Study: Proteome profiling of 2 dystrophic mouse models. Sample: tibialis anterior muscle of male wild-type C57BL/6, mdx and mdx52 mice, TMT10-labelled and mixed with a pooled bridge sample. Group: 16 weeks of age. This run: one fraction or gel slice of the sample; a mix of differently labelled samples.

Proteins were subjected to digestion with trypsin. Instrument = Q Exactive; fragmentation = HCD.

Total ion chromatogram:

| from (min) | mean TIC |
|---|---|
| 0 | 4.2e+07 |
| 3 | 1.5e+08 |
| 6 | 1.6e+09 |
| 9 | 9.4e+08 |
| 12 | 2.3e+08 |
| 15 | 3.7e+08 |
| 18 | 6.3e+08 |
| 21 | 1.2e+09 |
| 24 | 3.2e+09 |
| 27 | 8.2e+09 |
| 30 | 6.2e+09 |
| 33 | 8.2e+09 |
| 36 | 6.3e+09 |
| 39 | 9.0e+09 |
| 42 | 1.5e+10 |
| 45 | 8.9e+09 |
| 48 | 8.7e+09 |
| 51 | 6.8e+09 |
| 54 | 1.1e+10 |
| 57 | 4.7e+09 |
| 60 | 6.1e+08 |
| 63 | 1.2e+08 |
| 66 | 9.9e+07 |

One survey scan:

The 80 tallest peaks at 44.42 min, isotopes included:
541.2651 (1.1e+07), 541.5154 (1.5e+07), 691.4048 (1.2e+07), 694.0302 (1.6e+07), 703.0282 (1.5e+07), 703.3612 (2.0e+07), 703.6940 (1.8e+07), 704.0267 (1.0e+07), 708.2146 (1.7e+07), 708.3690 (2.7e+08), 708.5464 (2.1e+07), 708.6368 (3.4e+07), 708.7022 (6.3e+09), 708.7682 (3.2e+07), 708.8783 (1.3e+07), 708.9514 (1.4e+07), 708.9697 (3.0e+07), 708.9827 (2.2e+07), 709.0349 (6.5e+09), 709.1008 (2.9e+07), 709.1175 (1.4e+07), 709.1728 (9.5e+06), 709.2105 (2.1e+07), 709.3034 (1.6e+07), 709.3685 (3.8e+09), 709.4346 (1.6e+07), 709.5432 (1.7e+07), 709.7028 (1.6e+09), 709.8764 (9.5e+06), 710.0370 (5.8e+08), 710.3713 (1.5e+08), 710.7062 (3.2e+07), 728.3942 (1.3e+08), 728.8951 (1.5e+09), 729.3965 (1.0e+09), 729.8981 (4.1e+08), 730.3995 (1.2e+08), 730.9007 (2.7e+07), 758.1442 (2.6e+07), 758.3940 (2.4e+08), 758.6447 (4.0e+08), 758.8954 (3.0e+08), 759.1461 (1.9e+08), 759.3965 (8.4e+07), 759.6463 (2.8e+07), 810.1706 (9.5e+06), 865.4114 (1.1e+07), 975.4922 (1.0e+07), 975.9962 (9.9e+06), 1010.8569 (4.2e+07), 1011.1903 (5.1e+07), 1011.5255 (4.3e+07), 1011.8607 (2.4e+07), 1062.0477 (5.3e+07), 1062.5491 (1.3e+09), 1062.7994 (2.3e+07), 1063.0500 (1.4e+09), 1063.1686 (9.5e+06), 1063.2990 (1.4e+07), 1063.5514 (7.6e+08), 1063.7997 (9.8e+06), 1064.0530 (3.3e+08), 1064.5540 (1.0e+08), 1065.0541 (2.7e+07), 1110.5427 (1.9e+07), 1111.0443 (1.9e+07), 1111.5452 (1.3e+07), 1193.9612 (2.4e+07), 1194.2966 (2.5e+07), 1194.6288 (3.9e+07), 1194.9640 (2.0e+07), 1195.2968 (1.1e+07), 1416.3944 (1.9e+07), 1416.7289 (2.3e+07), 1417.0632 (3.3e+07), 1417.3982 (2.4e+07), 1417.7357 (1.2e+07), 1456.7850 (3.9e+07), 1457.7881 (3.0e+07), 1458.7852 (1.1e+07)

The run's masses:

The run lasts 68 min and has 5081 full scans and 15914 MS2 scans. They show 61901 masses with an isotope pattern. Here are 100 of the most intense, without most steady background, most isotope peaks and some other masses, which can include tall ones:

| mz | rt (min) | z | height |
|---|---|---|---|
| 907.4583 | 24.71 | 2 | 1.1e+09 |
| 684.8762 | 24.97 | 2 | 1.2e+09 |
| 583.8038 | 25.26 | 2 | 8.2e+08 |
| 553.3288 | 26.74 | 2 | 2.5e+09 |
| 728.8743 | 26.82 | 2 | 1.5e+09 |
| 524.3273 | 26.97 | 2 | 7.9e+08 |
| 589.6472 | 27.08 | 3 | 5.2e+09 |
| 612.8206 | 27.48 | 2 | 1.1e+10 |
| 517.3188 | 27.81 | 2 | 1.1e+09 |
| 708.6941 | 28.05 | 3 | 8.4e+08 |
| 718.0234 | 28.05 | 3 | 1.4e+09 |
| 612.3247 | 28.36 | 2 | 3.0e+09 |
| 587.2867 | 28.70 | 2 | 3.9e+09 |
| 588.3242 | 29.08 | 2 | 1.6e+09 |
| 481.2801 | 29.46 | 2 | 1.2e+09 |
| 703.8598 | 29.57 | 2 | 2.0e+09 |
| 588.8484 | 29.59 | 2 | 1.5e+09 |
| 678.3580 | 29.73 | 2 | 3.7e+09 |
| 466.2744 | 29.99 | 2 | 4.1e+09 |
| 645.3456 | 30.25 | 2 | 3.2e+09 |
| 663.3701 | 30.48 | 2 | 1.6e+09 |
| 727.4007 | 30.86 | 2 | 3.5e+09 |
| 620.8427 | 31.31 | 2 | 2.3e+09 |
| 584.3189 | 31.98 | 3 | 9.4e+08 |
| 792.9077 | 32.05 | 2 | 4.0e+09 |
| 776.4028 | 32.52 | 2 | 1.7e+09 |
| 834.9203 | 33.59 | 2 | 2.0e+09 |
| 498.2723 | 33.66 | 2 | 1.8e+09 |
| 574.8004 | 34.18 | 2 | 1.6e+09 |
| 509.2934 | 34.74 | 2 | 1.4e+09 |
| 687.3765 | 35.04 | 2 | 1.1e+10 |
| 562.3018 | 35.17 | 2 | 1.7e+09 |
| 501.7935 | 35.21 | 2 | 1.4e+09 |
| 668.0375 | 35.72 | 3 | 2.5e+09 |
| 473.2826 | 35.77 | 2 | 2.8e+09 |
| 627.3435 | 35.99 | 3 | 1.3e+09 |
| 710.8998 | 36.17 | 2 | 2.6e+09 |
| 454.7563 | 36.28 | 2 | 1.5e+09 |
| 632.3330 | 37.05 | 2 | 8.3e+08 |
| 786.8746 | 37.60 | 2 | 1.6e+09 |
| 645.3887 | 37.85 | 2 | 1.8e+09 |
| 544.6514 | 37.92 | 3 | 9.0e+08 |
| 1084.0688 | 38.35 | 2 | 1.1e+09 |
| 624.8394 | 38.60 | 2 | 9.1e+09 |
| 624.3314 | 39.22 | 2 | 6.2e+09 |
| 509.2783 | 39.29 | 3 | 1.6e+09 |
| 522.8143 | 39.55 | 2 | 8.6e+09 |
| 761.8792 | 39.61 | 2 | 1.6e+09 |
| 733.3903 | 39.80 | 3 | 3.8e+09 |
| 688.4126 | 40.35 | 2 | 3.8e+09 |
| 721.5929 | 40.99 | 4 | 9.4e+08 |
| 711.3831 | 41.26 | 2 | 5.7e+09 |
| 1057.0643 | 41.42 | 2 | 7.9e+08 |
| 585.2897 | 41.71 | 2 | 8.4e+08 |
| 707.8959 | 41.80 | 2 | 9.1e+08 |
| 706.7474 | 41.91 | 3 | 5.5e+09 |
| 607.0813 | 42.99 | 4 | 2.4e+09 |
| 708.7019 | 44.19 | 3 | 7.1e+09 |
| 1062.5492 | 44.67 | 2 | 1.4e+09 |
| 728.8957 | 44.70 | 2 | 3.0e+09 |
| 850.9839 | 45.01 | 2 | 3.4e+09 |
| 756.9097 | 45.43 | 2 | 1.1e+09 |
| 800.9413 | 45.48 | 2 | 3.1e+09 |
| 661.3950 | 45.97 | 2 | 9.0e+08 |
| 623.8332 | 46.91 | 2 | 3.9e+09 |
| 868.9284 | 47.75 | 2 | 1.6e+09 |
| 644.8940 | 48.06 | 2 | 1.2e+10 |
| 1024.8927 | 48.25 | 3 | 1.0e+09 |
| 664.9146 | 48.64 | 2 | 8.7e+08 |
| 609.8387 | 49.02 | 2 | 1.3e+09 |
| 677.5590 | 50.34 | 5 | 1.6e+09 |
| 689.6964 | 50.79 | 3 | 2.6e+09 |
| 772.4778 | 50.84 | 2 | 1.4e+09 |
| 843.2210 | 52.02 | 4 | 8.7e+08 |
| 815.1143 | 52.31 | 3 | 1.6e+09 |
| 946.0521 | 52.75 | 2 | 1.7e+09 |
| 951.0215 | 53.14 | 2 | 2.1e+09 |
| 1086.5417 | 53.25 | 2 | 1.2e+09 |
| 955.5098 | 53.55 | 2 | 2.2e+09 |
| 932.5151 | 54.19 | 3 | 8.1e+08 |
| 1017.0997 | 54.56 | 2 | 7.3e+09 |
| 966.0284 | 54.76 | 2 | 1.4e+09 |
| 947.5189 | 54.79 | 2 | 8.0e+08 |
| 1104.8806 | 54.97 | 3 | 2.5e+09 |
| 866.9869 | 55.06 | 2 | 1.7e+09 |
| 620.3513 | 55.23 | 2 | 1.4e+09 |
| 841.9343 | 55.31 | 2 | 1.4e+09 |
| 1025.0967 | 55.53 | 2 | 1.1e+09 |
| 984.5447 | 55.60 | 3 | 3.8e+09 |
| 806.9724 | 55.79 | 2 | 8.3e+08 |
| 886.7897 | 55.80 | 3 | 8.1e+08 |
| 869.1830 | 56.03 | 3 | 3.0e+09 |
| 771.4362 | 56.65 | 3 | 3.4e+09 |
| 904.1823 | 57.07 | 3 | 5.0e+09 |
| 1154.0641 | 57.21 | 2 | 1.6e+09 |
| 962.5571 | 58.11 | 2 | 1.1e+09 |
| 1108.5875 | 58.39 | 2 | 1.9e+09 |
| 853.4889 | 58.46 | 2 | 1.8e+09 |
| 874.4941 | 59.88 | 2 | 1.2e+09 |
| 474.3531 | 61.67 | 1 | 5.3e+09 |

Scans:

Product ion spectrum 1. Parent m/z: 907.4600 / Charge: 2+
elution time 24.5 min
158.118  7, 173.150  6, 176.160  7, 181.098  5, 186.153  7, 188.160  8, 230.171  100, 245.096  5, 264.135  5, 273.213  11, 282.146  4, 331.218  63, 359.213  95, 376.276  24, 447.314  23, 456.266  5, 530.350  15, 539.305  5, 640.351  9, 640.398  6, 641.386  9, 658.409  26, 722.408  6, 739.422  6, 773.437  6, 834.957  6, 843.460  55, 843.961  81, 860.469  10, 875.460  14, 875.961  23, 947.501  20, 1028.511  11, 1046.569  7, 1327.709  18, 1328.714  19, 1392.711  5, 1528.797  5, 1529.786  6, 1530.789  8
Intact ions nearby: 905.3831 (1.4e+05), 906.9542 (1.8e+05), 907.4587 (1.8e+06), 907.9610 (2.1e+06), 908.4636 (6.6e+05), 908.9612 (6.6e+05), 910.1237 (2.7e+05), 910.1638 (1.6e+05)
Fragment assignments:
  376.28 y1 +K[TMT6plex]
  447.31 y2 +A
  722.41 y4 +QM[Oxidation]
  359.21 b1 +[TMT6plex]-E
  456.27 b2 +P
  530.35 y3-CH4SO
  658.41 y4-CH4SO
  773.44 y5-CH4SO
  860.47 y6-CH4SO
  947.50 y7-CH4SO
  1046.57 y8-CH4SO
  539.31 b3-CH4SO
  640.35 b4-CH4SO
  739.42 b5-CH4SO
  1028.51 b8-CH4SO
  331.22 a1
  875.46 p-CH4SO 2+
  230.17 intact tag
  875.96 p-CH4SO 2+ isotope
Best candidate: [TMT6plex]-EPM[Oxidation]TVSSDQM[Oxidation]AK[TMT6plex] [90%]

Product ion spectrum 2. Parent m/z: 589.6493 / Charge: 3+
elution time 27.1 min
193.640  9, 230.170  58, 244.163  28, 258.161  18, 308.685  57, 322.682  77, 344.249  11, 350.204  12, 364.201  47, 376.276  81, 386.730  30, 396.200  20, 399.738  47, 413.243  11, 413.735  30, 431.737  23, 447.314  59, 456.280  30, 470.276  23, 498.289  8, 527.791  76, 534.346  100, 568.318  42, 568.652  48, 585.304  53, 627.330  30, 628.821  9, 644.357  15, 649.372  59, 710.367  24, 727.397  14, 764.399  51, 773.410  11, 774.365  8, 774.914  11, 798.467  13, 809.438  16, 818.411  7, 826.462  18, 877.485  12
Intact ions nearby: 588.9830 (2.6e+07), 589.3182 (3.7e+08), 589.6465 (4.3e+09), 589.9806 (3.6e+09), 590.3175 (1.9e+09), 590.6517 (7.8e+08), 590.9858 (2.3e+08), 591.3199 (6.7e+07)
Fragment assignments:
  376.28 y1 +K[TMT6plex]
  447.31 y2 +A
  534.35 y3 +S
  649.37 y4 +D
  764.40 y5 +D
  877.49 y6 +L
  193.64 b1 2+ +[TMT6plex]-R
  258.16 b2 2+ +E
  644.36 b3 +E
  322.68 b3 2+
  396.20 b4 2+ +M[Oxidation]
  498.29 b2-NH3
  627.33 b3-NH3
  727.40 b4-CH4SO
  774.37 b4-NH3
  826.46 b5-CH4SO
  568.32 p-CH4SO 3+
  230.17 intact tag
  568.65 p-CH4SO 3+ isotope
Best candidate: [TMT6plex]-REEM[Oxidation]VLDDSAK[TMT6plex] [99%]

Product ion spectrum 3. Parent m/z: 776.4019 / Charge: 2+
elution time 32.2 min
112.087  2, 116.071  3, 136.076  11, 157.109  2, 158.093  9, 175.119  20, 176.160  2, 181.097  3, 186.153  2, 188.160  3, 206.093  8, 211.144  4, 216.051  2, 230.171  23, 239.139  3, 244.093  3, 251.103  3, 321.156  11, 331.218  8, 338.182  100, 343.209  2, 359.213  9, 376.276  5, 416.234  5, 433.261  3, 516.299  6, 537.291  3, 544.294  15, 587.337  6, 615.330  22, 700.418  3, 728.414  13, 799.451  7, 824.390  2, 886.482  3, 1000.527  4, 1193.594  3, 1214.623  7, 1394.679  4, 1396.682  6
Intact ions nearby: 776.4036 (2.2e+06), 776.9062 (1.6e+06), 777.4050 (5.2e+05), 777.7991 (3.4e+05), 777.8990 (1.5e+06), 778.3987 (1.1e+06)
Fragment assignments:
  175.12 y1 +R
  338.18 y2 +Y
  824.39 y7
  1193.59 y11
  359.21 b1 +[TMT6plex]-E
  416.23 b2 +G
  544.29 b3 +Q
  615.33 b4 +A
  728.41 b5 +L
  799.45 b6 +A
  886.48 b7 +S
  1000.53 b8 +N
  1214.62 b10 +VD
  157.11 y1-H2O
  158.09 y1-NH3
  321.16 y2-NH3
  331.22 a1
  516.30 a3
  587.34 a4
  700.42 a5
  112.09 imm(R-NH3)
  136.08 imm(Y)
  230.17 intact tag
Best candidate: [TMT6plex]-EGQALASNVDYR [99%]

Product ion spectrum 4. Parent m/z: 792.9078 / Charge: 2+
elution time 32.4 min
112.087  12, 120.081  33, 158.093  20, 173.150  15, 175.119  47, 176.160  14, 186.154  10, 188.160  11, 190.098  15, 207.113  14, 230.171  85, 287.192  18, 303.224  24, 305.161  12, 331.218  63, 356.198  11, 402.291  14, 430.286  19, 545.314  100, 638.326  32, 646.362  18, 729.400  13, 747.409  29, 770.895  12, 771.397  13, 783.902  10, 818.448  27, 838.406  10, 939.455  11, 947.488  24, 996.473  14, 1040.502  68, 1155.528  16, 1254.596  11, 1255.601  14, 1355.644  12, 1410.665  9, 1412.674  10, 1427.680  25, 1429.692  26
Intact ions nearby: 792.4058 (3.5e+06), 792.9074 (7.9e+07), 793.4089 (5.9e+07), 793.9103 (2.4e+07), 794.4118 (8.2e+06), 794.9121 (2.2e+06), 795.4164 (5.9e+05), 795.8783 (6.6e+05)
Fragment assignments:
  175.12 y1 +R
  638.33 y5
  838.41 y7 +AE
  939.46 y8 +T
  1040.50 y9 +T
  1155.53 y10 +D
  1254.60 y11 +V
  331.22 b1 +[TMT6plex]-T
  430.29 b2 +V
  545.31 b3 +D
  646.36 b4 +T
  747.41 b5 +T
  818.45 b6 +A
  947.49 b7 +E
  158.09 y1-NH3
  305.16 y2-NH3
  729.40 b5-H2O
  303.22 a1
  402.29 a2
  783.90 p-H2O 2+
  112.09 imm(R-NH3)
  120.08 imm(F)
  230.17 intact tag
  1255.60 y11 isotope
Best candidate: [TMT6plex]-TVDTTAEQTSFR [99%]

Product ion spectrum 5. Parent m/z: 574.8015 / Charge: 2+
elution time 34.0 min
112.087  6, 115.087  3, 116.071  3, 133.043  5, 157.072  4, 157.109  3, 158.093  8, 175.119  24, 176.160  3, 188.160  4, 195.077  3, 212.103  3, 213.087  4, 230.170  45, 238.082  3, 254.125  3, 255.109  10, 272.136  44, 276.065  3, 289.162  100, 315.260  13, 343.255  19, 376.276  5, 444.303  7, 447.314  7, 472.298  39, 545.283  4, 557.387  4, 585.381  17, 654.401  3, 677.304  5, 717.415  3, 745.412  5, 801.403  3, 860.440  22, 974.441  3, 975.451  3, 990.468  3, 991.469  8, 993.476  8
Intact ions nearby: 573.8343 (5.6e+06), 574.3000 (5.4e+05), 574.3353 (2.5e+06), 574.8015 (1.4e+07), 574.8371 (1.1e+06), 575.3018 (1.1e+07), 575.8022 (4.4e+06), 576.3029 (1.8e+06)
Fragment assignments:
  175.12 y1 +R
  289.16 y2 +N
  677.30 y5 +LC[Carbamidomethyl]D
  343.26 b1 +[TMT6plex]-L
  472.30 b2 +E
  585.38 b3 +L
  745.41 b4 +C[Carbamidomethyl]
  860.44 b5 +D
  157.11 y1-H2O
  158.09 y1-NH3
  272.14 y2-NH3
  315.26 a1
  444.30 a2
  557.39 a3
  717.42 a4
  276.07 int. C[Carbamidomethyl]D
  112.09 imm(R-NH3)
  133.04 imm(C(cam))
  230.17 intact tag
Best candidate: [TMT6plex]-LELC[Carbamidomethyl]DNR [99%]

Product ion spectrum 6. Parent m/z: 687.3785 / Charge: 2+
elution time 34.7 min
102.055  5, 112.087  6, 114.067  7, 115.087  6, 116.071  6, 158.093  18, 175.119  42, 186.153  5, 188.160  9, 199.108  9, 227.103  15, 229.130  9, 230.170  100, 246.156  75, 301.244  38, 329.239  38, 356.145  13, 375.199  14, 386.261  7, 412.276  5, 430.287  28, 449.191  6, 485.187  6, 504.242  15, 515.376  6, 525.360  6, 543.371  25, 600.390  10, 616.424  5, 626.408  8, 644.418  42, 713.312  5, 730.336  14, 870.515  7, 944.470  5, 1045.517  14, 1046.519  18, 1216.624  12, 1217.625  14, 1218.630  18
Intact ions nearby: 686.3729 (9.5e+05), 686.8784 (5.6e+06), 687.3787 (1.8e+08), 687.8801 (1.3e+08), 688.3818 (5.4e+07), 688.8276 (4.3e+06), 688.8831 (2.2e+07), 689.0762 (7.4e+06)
Fragment assignments:
  175.12 y1 +R
  246.16 y2 +A
  375.20 y3 +E
  504.24 y4 +E
  730.34 y6 +PE
  944.47 y8 +LT
  1045.52 y9 +T
  329.24 b1 +[TMT6plex]-V
  430.29 b2 +T
  543.37 b3 +L
  644.42 b4 +T
  870.52 b6 +PE
  158.09 y1-NH3
  229.13 y2-NH3
  713.31 y6-NH3
  412.28 b2-H2O
  525.36 b3-H2O
  626.41 b4-H2O
  301.24 a1
  515.38 a3
  616.42 a4
  199.11 int. TP
  227.10 int. PE
  356.15 int. PEE
  485.19 int. PEEE
  102.06 imm(E)
  112.09 imm(R-NH3)
  230.17 intact tag
  1046.52 y9 isotope
Best candidate: [TMT6plex]-VTLTPEEEAR [99%]

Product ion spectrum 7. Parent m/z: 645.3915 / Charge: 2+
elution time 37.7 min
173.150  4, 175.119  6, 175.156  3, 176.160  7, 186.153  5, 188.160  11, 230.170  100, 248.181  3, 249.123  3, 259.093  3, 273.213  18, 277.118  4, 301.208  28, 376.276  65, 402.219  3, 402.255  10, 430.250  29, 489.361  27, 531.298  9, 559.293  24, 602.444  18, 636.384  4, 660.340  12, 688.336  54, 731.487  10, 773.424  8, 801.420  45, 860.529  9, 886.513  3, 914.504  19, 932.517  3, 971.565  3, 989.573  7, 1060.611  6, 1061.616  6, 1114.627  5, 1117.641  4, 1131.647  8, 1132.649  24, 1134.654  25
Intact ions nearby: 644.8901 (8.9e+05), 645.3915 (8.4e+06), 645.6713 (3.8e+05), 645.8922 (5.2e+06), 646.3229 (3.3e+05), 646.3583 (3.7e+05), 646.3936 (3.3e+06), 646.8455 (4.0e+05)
Fragment assignments:
  376.28 y1 +K[TMT6plex]
  489.36 y2 +I
  602.44 y3 +L
  731.49 y4 +E
  860.53 y5 +E
  989.57 y6 +E
  301.21 b1 +[TMT6plex]-A
  430.25 b2 +E
  559.29 b3 +E
  688.34 b4 +E
  801.42 b5 +L
  914.50 b6 +I
  971.57 y6-H2O
  273.21 a1
  402.26 a2
  531.30 a3
  660.34 a4
  773.42 a5
  886.51 a6
  636.38 p-H2O 2+
  259.09 int. EE
  230.17 intact tag
Best candidate: [TMT6plex]-AEEELIK[TMT6plex] [99%]

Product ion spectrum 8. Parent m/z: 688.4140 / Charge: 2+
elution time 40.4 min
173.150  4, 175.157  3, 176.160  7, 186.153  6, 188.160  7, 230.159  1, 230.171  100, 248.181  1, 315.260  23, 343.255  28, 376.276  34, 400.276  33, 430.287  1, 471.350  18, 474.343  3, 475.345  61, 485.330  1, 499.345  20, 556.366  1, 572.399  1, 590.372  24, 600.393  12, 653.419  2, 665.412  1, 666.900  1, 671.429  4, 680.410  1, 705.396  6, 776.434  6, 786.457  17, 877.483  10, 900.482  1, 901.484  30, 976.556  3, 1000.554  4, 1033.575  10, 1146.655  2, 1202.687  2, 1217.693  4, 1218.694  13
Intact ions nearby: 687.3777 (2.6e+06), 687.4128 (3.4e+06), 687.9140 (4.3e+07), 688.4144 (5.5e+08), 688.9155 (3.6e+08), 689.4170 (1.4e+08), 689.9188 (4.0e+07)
Fragment assignments:
  376.28 y1 +K[TMT6plex]
  475.35 y2 +V
  590.37 y3 +D
  705.40 y4 +D
  776.43 y5 +A
  877.48 y6 +T
  976.56 y7 +V
  1033.58 y8 +G
  343.26 b1 +[TMT6plex]-L
  400.28 b2 +G
  499.35 b3 +V
  600.39 b4 +T
  671.43 b5 +A
  786.46 b6 +D
  901.48 b7 +D
  1000.55 b8 +V
  653.42 b5-H2O
  315.26 a1
  471.35 a3
  572.40 a4
  230.17 intact tag
Best candidate: [TMT6plex]-LGVTADDVK[TMT6plex] [99%]

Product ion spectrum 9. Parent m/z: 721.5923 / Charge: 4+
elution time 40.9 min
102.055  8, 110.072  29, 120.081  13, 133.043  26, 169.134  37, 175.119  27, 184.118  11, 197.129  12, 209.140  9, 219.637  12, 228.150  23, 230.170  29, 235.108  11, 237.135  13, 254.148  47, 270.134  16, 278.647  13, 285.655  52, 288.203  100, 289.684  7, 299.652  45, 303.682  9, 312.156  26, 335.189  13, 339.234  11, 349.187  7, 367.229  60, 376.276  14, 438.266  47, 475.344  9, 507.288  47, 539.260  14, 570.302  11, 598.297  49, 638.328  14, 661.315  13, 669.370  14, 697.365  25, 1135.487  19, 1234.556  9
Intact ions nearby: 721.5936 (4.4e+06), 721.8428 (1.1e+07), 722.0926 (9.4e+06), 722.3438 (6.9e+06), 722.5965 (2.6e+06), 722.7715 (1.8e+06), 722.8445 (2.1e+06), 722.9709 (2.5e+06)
Fragment assignments:
  175.12 y1 +R
  288.20 y2 +I
  661.32 y5 +EED
  1135.49 y10
  1234.56 y11 +V
  367.23 b1 +[TMT6plex]-H
  184.12 b1 2+
  438.27 b2 +A
  219.64 b2 2+
  598.30 b3 +C[Carbamidomethyl]
  299.65 b3 2+
  697.37 b4 +V
  349.19 b4 2+
  339.23 a1
  570.30 a3
  669.37 a4
  169.13 int. VP-CO
  197.13 int. VP
  209.14 int. VH-CO
  237.14 int. VH
  312.16 int. PVD
  102.06 imm(E)
  110.07 imm(H)
  120.08 imm(F)
  133.04 imm(C(cam))
  230.17 intact tag
Best candidate: [TMT6plex]-HAC[Carbamidomethyl]VPVDFEEVHVSSNADEEDIR [90%]

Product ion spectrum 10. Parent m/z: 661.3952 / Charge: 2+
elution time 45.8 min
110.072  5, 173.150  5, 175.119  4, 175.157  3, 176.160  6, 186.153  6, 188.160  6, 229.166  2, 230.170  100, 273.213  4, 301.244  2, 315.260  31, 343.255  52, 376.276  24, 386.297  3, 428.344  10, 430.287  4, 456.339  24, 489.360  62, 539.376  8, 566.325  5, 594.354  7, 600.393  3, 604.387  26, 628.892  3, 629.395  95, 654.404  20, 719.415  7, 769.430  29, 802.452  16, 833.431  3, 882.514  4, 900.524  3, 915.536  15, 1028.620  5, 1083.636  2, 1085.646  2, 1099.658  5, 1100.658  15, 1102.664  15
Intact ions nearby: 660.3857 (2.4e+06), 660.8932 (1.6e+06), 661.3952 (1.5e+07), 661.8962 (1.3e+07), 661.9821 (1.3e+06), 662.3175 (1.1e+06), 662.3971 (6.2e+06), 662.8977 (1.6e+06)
Fragment assignments:
  376.28 y1 +K[TMT6plex]
  489.36 y2 +L
  604.39 y3 +D
  719.42 y4 +D
  343.26 b1 +[TMT6plex]-L
  456.34 b2 +L
  833.43 b5 +M[Oxidation]DD
  802.45 y5-CH4SO
  915.54 y6-CH4SO
  539.38 b3-CH4SO
  654.40 b4-CH4SO
  769.43 b5-CH4SO
  882.51 b6-CH4SO
  315.26 a1
  428.34 a2
  629.40 p-CH4SO 2+
  230.17 intact tag
Best candidate: [TMT6plex]-LLM[Oxidation]DDLK[TMT6plex] [99%]

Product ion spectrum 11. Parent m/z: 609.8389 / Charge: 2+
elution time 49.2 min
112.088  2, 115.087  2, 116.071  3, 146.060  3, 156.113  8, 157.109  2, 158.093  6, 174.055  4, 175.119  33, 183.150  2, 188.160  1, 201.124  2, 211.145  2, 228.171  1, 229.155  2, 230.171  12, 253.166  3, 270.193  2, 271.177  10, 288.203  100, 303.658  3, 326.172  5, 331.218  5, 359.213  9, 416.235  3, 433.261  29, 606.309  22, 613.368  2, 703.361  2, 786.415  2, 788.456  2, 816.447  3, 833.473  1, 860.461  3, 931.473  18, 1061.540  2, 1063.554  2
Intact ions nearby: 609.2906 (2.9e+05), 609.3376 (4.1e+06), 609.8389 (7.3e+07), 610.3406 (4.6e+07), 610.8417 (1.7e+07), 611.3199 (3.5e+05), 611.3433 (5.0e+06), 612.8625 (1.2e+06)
Fragment assignments:
  175.12 y1 +R
  288.20 y2 +I
  613.37 y5 +PLD
  860.46 y7 +GW[Trp->Kynurenin]
  359.21 b1 +[TMT6plex]-E
  416.24 b2 +G
  606.31 b3 +W[Trp->Kynurenin]
  703.36 b4 +P
  816.45 b5 +L
  931.47 b6 +D
  157.11 y1-H2O
  158.09 y1-NH3
  270.19 y2-H2O
  271.18 y2-NH3
  786.42 y6-NH3
  331.22 a1
  788.46 a5
  183.15 int. PL-CO
  211.15 int. PL
  326.17 int. PLD
  112.09 imm(R-NH3)
  230.17 intact tag
Best candidate: [TMT6plex]-EGW[Trp->Kynurenin]PLDIR [90%]

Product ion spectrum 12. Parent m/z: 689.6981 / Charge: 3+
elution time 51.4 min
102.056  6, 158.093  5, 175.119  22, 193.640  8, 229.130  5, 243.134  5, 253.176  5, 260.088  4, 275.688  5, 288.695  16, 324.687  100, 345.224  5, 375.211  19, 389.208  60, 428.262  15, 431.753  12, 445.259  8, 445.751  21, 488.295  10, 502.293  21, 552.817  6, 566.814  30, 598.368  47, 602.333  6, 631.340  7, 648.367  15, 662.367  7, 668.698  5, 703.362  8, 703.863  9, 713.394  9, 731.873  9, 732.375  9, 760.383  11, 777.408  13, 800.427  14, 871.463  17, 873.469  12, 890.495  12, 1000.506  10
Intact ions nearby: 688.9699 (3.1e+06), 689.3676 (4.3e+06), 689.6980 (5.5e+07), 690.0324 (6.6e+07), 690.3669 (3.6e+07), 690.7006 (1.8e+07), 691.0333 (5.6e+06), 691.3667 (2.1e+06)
Fragment assignments:
  175.12 y1 +R
  345.22 y3 +VA
  662.37 y6 +GIM[Oxidation]
  193.64 b1 2+ +[TMT6plex]-R
  648.37 b3 +FD
  324.69 b3 2+
  777.41 b4 +E
  389.21 b4 2+
  890.50 b5 +I
  445.75 b5 2+
  502.29 b6 2+ +L
  566.81 b7 2+ +E
  602.33 b8 2+ +A
  703.36 b10 2+ +SD
  731.87 b11 2+ +G
  158.09 y1-NH3
  229.13 y2-NH3
  428.26 y4-CH4SO
  598.37 y6-CH4SO
  713.39 y7-CH4SO
  800.43 y8-CH4SO
  871.46 y9-CH4SO
  1000.51 y10-CH4SO
  631.34 b3-NH3
  760.38 b4-NH3
  873.47 b5-NH3
  243.13 int. EI
  260.09 int. SDG
  102.06 imm(E)
  703.86 b10 2+ isotope
  732.38 b11 2+ isotope
Best candidate: [TMT6plex]-RFDEILEASDGIM[Oxidation]VAR [98%]

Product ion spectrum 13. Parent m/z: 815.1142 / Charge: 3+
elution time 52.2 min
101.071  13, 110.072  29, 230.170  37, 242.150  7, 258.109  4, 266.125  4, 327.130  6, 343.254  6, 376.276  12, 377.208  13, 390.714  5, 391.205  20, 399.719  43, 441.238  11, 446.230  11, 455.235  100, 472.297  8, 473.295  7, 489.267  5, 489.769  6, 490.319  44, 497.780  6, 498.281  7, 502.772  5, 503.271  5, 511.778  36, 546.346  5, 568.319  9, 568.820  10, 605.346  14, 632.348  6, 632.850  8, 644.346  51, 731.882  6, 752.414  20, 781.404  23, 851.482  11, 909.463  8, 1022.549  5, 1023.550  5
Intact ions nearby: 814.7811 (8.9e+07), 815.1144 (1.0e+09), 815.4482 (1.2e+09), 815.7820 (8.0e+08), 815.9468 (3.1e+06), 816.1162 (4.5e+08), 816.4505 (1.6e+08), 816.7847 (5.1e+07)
Fragment assignments:
  376.28 y1 +K[TMT6plex]
  490.32 y2 +N
  605.35 y3 +D
  752.41 y4 +F
  851.48 y5 +V
  343.25 b1 +[TMT6plex]-L
  472.30 b2 +E
  644.35 b4 +GD
  781.40 b5 +H
  391.21 b5 2+
  909.46 b6 +Q
  455.24 b6 2+
  1022.55 b7 +L
  511.78 b7 2+
  568.32 b8 2+ +L
  632.35 b9 2+ +Q
  473.30 y2-NH3
  446.23 b6-H2O 2+
  502.77 b7-H2O 2+
  242.15 int. QL
  258.11 int. QE
  266.13 int. HQ
  101.07 imm(Q)
  110.07 imm(H)
  230.17 intact tag
  503.27 b7-H2O 2+ isotope
  568.82 b8 2+ isotope
  632.85 b9 2+ isotope
  1023.55 b7 isotope
Best candidate: [TMT6plex]-LEGDHQLLQESLVFDNK[TMT6plex] [99%]

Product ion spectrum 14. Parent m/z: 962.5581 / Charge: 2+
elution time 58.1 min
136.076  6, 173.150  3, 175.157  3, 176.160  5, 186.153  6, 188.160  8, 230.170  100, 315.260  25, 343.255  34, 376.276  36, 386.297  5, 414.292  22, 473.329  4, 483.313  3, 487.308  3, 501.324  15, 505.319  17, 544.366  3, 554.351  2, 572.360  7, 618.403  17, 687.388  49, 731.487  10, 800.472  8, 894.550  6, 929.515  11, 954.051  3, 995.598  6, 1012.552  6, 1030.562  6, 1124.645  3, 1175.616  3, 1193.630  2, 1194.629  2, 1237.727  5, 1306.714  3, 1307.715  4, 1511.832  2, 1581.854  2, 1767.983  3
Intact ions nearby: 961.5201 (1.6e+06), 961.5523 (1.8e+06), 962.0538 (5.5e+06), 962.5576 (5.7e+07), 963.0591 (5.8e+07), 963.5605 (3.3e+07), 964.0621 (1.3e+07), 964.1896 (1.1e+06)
Fragment assignments:
  376.28 y1 +K[TMT6plex]
  505.32 y2 +E
  618.40 y3 +L
  731.49 y4 +L
  894.55 y5 +Y
  995.60 y6 +T
  1124.65 y7 +E
  1237.73 y8 +I
  1581.85 y12
  343.26 b1 +[TMT6plex]-L
  414.29 b2 +A
  501.32 b3 +S
  572.36 b4 +A
  687.39 b5 +D
  800.47 b6 +I
  929.52 b7 +E
  1030.56 b8 +T
  1193.63 b9 +Y
  1306.71 b10 +L
  487.31 y2-H2O
  483.31 b3-H2O
  554.35 b4-H2O
  1012.55 b8-H2O
  1175.62 b9-H2O
  315.26 a1
  386.30 a2
  473.33 a3
  544.37 a4
  954.05 p-NH3 2+
  136.08 imm(Y)
  230.17 intact tag
  1194.63 b9 isotope
  1307.72 b10 isotope
Best candidate: [TMT6plex]-LASADIETYLLEK[TMT6plex] [99%]

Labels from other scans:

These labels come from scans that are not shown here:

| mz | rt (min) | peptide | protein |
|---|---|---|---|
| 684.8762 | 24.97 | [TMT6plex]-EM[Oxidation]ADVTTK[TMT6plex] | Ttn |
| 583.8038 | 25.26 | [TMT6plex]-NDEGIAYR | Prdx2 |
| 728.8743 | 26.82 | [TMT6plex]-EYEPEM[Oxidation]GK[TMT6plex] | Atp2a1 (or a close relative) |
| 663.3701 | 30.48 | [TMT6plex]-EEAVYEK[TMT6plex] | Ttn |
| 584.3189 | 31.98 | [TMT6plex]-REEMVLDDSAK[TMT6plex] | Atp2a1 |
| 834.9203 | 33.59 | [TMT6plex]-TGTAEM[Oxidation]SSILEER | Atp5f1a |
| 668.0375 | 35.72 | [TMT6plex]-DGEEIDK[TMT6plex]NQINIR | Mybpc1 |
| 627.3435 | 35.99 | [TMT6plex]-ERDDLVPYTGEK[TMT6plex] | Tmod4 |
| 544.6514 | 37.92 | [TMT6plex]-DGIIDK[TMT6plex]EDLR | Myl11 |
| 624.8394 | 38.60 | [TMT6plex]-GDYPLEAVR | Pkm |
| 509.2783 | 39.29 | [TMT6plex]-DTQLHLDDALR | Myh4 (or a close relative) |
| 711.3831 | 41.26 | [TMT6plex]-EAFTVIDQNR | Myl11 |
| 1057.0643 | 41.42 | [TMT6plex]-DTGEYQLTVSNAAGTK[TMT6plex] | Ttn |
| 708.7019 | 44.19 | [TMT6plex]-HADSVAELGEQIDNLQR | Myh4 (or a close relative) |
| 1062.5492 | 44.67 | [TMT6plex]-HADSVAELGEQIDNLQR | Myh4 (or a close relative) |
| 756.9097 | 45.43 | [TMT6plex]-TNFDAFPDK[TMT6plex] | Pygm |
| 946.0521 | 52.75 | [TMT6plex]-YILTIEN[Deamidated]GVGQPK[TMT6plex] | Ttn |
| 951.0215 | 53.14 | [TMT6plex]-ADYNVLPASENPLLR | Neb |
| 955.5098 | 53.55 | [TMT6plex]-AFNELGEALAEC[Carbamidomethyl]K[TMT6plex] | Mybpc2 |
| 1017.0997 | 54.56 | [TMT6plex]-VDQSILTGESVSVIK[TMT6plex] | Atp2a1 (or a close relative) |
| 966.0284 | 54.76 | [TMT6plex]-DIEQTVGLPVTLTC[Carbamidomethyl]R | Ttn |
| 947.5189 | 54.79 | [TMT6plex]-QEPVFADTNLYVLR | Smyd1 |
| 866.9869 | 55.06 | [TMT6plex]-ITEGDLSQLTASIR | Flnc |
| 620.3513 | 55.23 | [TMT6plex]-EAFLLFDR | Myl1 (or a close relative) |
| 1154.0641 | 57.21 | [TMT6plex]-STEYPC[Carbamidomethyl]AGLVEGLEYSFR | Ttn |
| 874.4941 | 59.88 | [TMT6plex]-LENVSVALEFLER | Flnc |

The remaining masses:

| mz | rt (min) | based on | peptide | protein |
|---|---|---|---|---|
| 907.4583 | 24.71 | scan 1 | [TMT6plex]-EPM[Oxidation]TVSSDQM[Oxidation]AK[TMT6plex] | Ca3 |
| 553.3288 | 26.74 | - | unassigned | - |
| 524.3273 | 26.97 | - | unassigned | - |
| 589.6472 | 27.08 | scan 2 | [TMT6plex]-REEM[Oxidation]VLDDSAK[TMT6plex] | Atp2a1 |
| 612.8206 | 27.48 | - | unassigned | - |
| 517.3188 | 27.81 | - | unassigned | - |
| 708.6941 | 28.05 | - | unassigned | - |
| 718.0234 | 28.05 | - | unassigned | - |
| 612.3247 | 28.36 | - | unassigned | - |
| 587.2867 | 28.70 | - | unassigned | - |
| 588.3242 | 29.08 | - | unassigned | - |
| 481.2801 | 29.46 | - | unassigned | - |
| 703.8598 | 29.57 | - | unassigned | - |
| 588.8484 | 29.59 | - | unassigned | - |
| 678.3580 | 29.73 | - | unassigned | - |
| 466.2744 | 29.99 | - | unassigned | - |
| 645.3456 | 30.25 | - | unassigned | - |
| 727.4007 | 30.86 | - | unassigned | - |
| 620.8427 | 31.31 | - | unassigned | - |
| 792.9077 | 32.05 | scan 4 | [TMT6plex]-TVDTTAEQTSFR | Ttn |
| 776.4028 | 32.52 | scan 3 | [TMT6plex]-EGQALASNVDYR | Neb |
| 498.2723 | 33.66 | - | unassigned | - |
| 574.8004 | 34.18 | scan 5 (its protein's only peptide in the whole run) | [TMT6plex]-LELC[Carbamidomethyl]DNR | Uqcrh (rests on one peptide) |
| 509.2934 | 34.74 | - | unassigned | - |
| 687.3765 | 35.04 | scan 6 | [TMT6plex]-VTLTPEEEAR | Ldha |
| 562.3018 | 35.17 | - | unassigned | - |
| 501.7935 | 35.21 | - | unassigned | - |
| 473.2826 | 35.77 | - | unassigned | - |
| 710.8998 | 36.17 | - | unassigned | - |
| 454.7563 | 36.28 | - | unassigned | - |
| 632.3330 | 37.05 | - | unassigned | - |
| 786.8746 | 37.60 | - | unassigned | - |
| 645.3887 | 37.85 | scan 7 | [TMT6plex]-AEEELIK[TMT6plex] | Bin1 (or a close relative) |
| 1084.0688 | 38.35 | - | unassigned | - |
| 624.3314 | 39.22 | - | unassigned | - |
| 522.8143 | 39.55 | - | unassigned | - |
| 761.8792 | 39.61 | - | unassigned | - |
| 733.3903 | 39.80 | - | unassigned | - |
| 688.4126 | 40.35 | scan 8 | [TMT6plex]-LGVTADDVK[TMT6plex] | Mdh1 |
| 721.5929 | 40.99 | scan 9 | [TMT6plex]-HAC[Carbamidomethyl]VPVDFEEVHVSSNADEEDIR | Idh3g |
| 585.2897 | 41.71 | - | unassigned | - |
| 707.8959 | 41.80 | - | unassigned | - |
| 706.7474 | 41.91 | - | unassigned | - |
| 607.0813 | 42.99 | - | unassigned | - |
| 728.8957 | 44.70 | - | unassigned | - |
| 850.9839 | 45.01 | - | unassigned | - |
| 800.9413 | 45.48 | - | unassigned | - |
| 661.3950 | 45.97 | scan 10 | [TMT6plex]-LLM[Oxidation]DDLK[TMT6plex] | Acsl1 |
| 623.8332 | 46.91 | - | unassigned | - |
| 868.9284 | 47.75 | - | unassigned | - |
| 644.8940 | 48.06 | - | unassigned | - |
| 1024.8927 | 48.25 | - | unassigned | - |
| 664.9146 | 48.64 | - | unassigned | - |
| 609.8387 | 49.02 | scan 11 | [TMT6plex]-EGW[Trp->Kynurenin]PLDIR | Aco2 |
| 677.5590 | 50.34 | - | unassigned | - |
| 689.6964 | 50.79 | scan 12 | [TMT6plex]-RFDEILEASDGIM[Oxidation]VAR | Pkm |
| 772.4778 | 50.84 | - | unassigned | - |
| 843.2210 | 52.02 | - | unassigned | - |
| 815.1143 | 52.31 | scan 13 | [TMT6plex]-LEGDHQLLQESLVFDNK[TMT6plex] | Actn3 |
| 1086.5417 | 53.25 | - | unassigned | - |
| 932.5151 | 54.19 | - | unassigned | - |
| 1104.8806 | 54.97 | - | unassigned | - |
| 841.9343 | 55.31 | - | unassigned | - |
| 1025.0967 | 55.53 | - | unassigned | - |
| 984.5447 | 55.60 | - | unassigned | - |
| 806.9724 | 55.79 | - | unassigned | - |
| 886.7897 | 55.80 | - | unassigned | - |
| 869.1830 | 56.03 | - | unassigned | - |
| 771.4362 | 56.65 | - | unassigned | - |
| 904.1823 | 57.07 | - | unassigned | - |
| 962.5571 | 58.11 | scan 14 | [TMT6plex]-LASADIETYLLEK[TMT6plex] | Myh4 (or a close relative) |
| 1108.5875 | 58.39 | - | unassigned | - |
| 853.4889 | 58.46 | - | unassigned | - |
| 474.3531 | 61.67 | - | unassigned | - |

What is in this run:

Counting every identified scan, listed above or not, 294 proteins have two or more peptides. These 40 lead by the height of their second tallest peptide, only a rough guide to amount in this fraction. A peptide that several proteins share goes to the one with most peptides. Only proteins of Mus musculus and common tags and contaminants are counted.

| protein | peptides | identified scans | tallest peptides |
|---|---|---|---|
| Sarcoplasmic/endoplasmic reticulum calcium ATPase 1 (Atp2a1, Q8R429) | 20 | 51 | 7.3e+09 5.2e+09 1.5e+09 |
| Myosin-4 (Myh4, Q5SX39) | 95 | 201 | 7.1e+09 3.7e+09 1.6e+09 |
| Pyruvate kinase PKM (Pkm, P52480) | 7 | 26 | 9.1e+09 2.6e+09 9.0e+07 |
| Titin (Ttn, A2ASS6) | 222 | 276 | 4.0e+09 1.7e+09 1.6e+09 |
| Nebulin (Neb, A0A571BF58) | 67 | 81 | 2.1e+09 1.7e+09 4.4e+08 |
| Filamin-C (Flnc, Q8VHX6) | 11 | 13 | 1.7e+09 1.2e+09 1.6e+08 |
| Myosin regulatory light chain 11 (Myl11, P97457) | 15 | 38 | 5.7e+09 9.0e+08 2.9e+08 |
| ADP/ATP translocase 1 (Slc25a4, P48962) | 2 | 12 | 1.3e+09 7.7e+08 |
| Myosin-binding protein C, fast-type (Mybpc2, Q5XKE0) | 16 | 20 | 2.2e+09 7.3e+08 3.8e+07 |
| Ryanodine receptor 1 (Ryr1, E9PZQ0) | 16 | 22 | 7.7e+08 6.4e+08 1.3e+08 |
| Tropomyosin alpha-1 chain (Tpm1, P58771) | 28 | 39 | 7.8e+08 5.4e+08 3.6e+08 |
| Actin, alpha skeletal muscle (Acta1, P68134) | 10 | 13 | 5.8e+08 4.6e+08 3.8e+08 |
| MICOS complex subunit Mic60 (Immt, Q8CAQ8) | 7 | 7 | 4.0e+08 3.9e+08 2.7e+07 |
| Glycogen phosphorylase, muscle form (Pygm, Q9WUB3) | 19 | 26 | 1.1e+09 3.8e+08 2.0e+08 |
| Myosin light chain 1/3, skeletal muscle isoform (Myl1, P05977) | 11 | 15 | 1.4e+09 3.8e+08 6.7e+07 |
| Creatine kinase M-type (Ckm, P07310) | 10 | 12 | 4.0e+08 3.7e+08 2.4e+08 |
| Plectin (Plec, Q9QXS1) | 28 | 30 | 6.5e+08 3.1e+08 2.4e+08 |
| Myosin-1 (Myh1, Q5SX40) | 27 | 38 | 5.0e+08 3.0e+08 2.0e+08 |
| Myosin-9 (Myh9, Q8VDD5) | 5 | 6 | 3.0e+08 3.0e+08 4.9e+07 |
| Serine/threonine-protein phosphatase 2A 65 kDa regulatory subunit A alpha isoform (Ppp2r1a, Q76MZ3) (or a close relative) | 2 | 3 | 2.4e+08 2.1e+08 |
| Myomesin-1 (Myom1, Q62234) | 9 | 18 | 6.3e+08 2.0e+08 1.4e+08 |
| Aconitate hydratase, mitochondrial (Aco2, Q99KI0) | 10 | 22 | 1.3e+09 1.9e+08 6.3e+07 |
| Obscurin (Obscn, A2AAJ9) | 18 | 20 | 5.4e+08 1.5e+08 1.1e+08 |
| Prohibitin 1 (Phb1, P67778) | 2 | 2 | 2.4e+08 1.4e+08 |
| Fructose-bisphosphate aldolase A (Aldoa, P05064) | 9 | 14 | 6.5e+09 1.3e+08 9.5e+07 |
| Elongation factor 2 (Eef2, P58252) | 8 | 11 | 1.7e+08 1.3e+08 7.9e+07 |
| Albumin (Alb, P07724) | 8 | 10 | 5.6e+08 1.2e+08 1.0e+08 |
| Stress-70 protein, mitochondrial (Hspa9, P38647) | 2 | 3 | 5.5e+08 1.2e+08 |
| Calsequestrin-1 (Casq1, O09165) | 4 | 6 | 6.2e+08 1.1e+08 2.4e+07 |
| Troponin I, fast skeletal muscle (Tnni2, P13412) | 3 | 8 | 1.4e+08 1.0e+08 4.2e+07 |
| ATP synthase F(1) complex catalytic subunit beta, mitochondrial (Atp5f1b, P56480) | 6 | 9 | 3.7e+08 9.2e+07 3.3e+07 |
| Myomesin 2 (Myom2, Q14BI5) | 12 | 13 | 9.1e+07 8.8e+07 4.0e+07 |
| Troponin T, fast skeletal muscle (Tnnt3, Q9QZ47) | 7 | 11 | 1.7e+08 8.5e+07 4.5e+07 |
| Myosin-binding protein C, slow-type (Mybpc1, D3YU50) | 13 | 17 | 2.5e+09 7.7e+07 4.8e+07 |
| Striated muscle-specific serine/threonine-protein kinase (Speg, Q62407) | 7 | 8 | 1.6e+08 7.3e+07 7.2e+07 |
| Adenylate kinase isoenzyme 1 (Ak1, Q9R0Y5) | 8 | 11 | 9.5e+07 6.4e+07 1.9e+07 |
| Myosin-11 (Myh11, O08638) | 5 | 5 | 1.2e+08 6.3e+07 4.3e+07 |
| Cytochrome c oxidase subunit 6B1 (Cox6b1, P56391) | 2 | 8 | 1.7e+08 6.2e+07 |
| Desmin (Des, P31001) | 7 | 7 | 1.7e+08 6.1e+07 4.8e+07 |
| Prelamin-A/C (Lmna, P48678) | 6 | 7 | 7.4e+07 6.1e+07 4.8e+07 |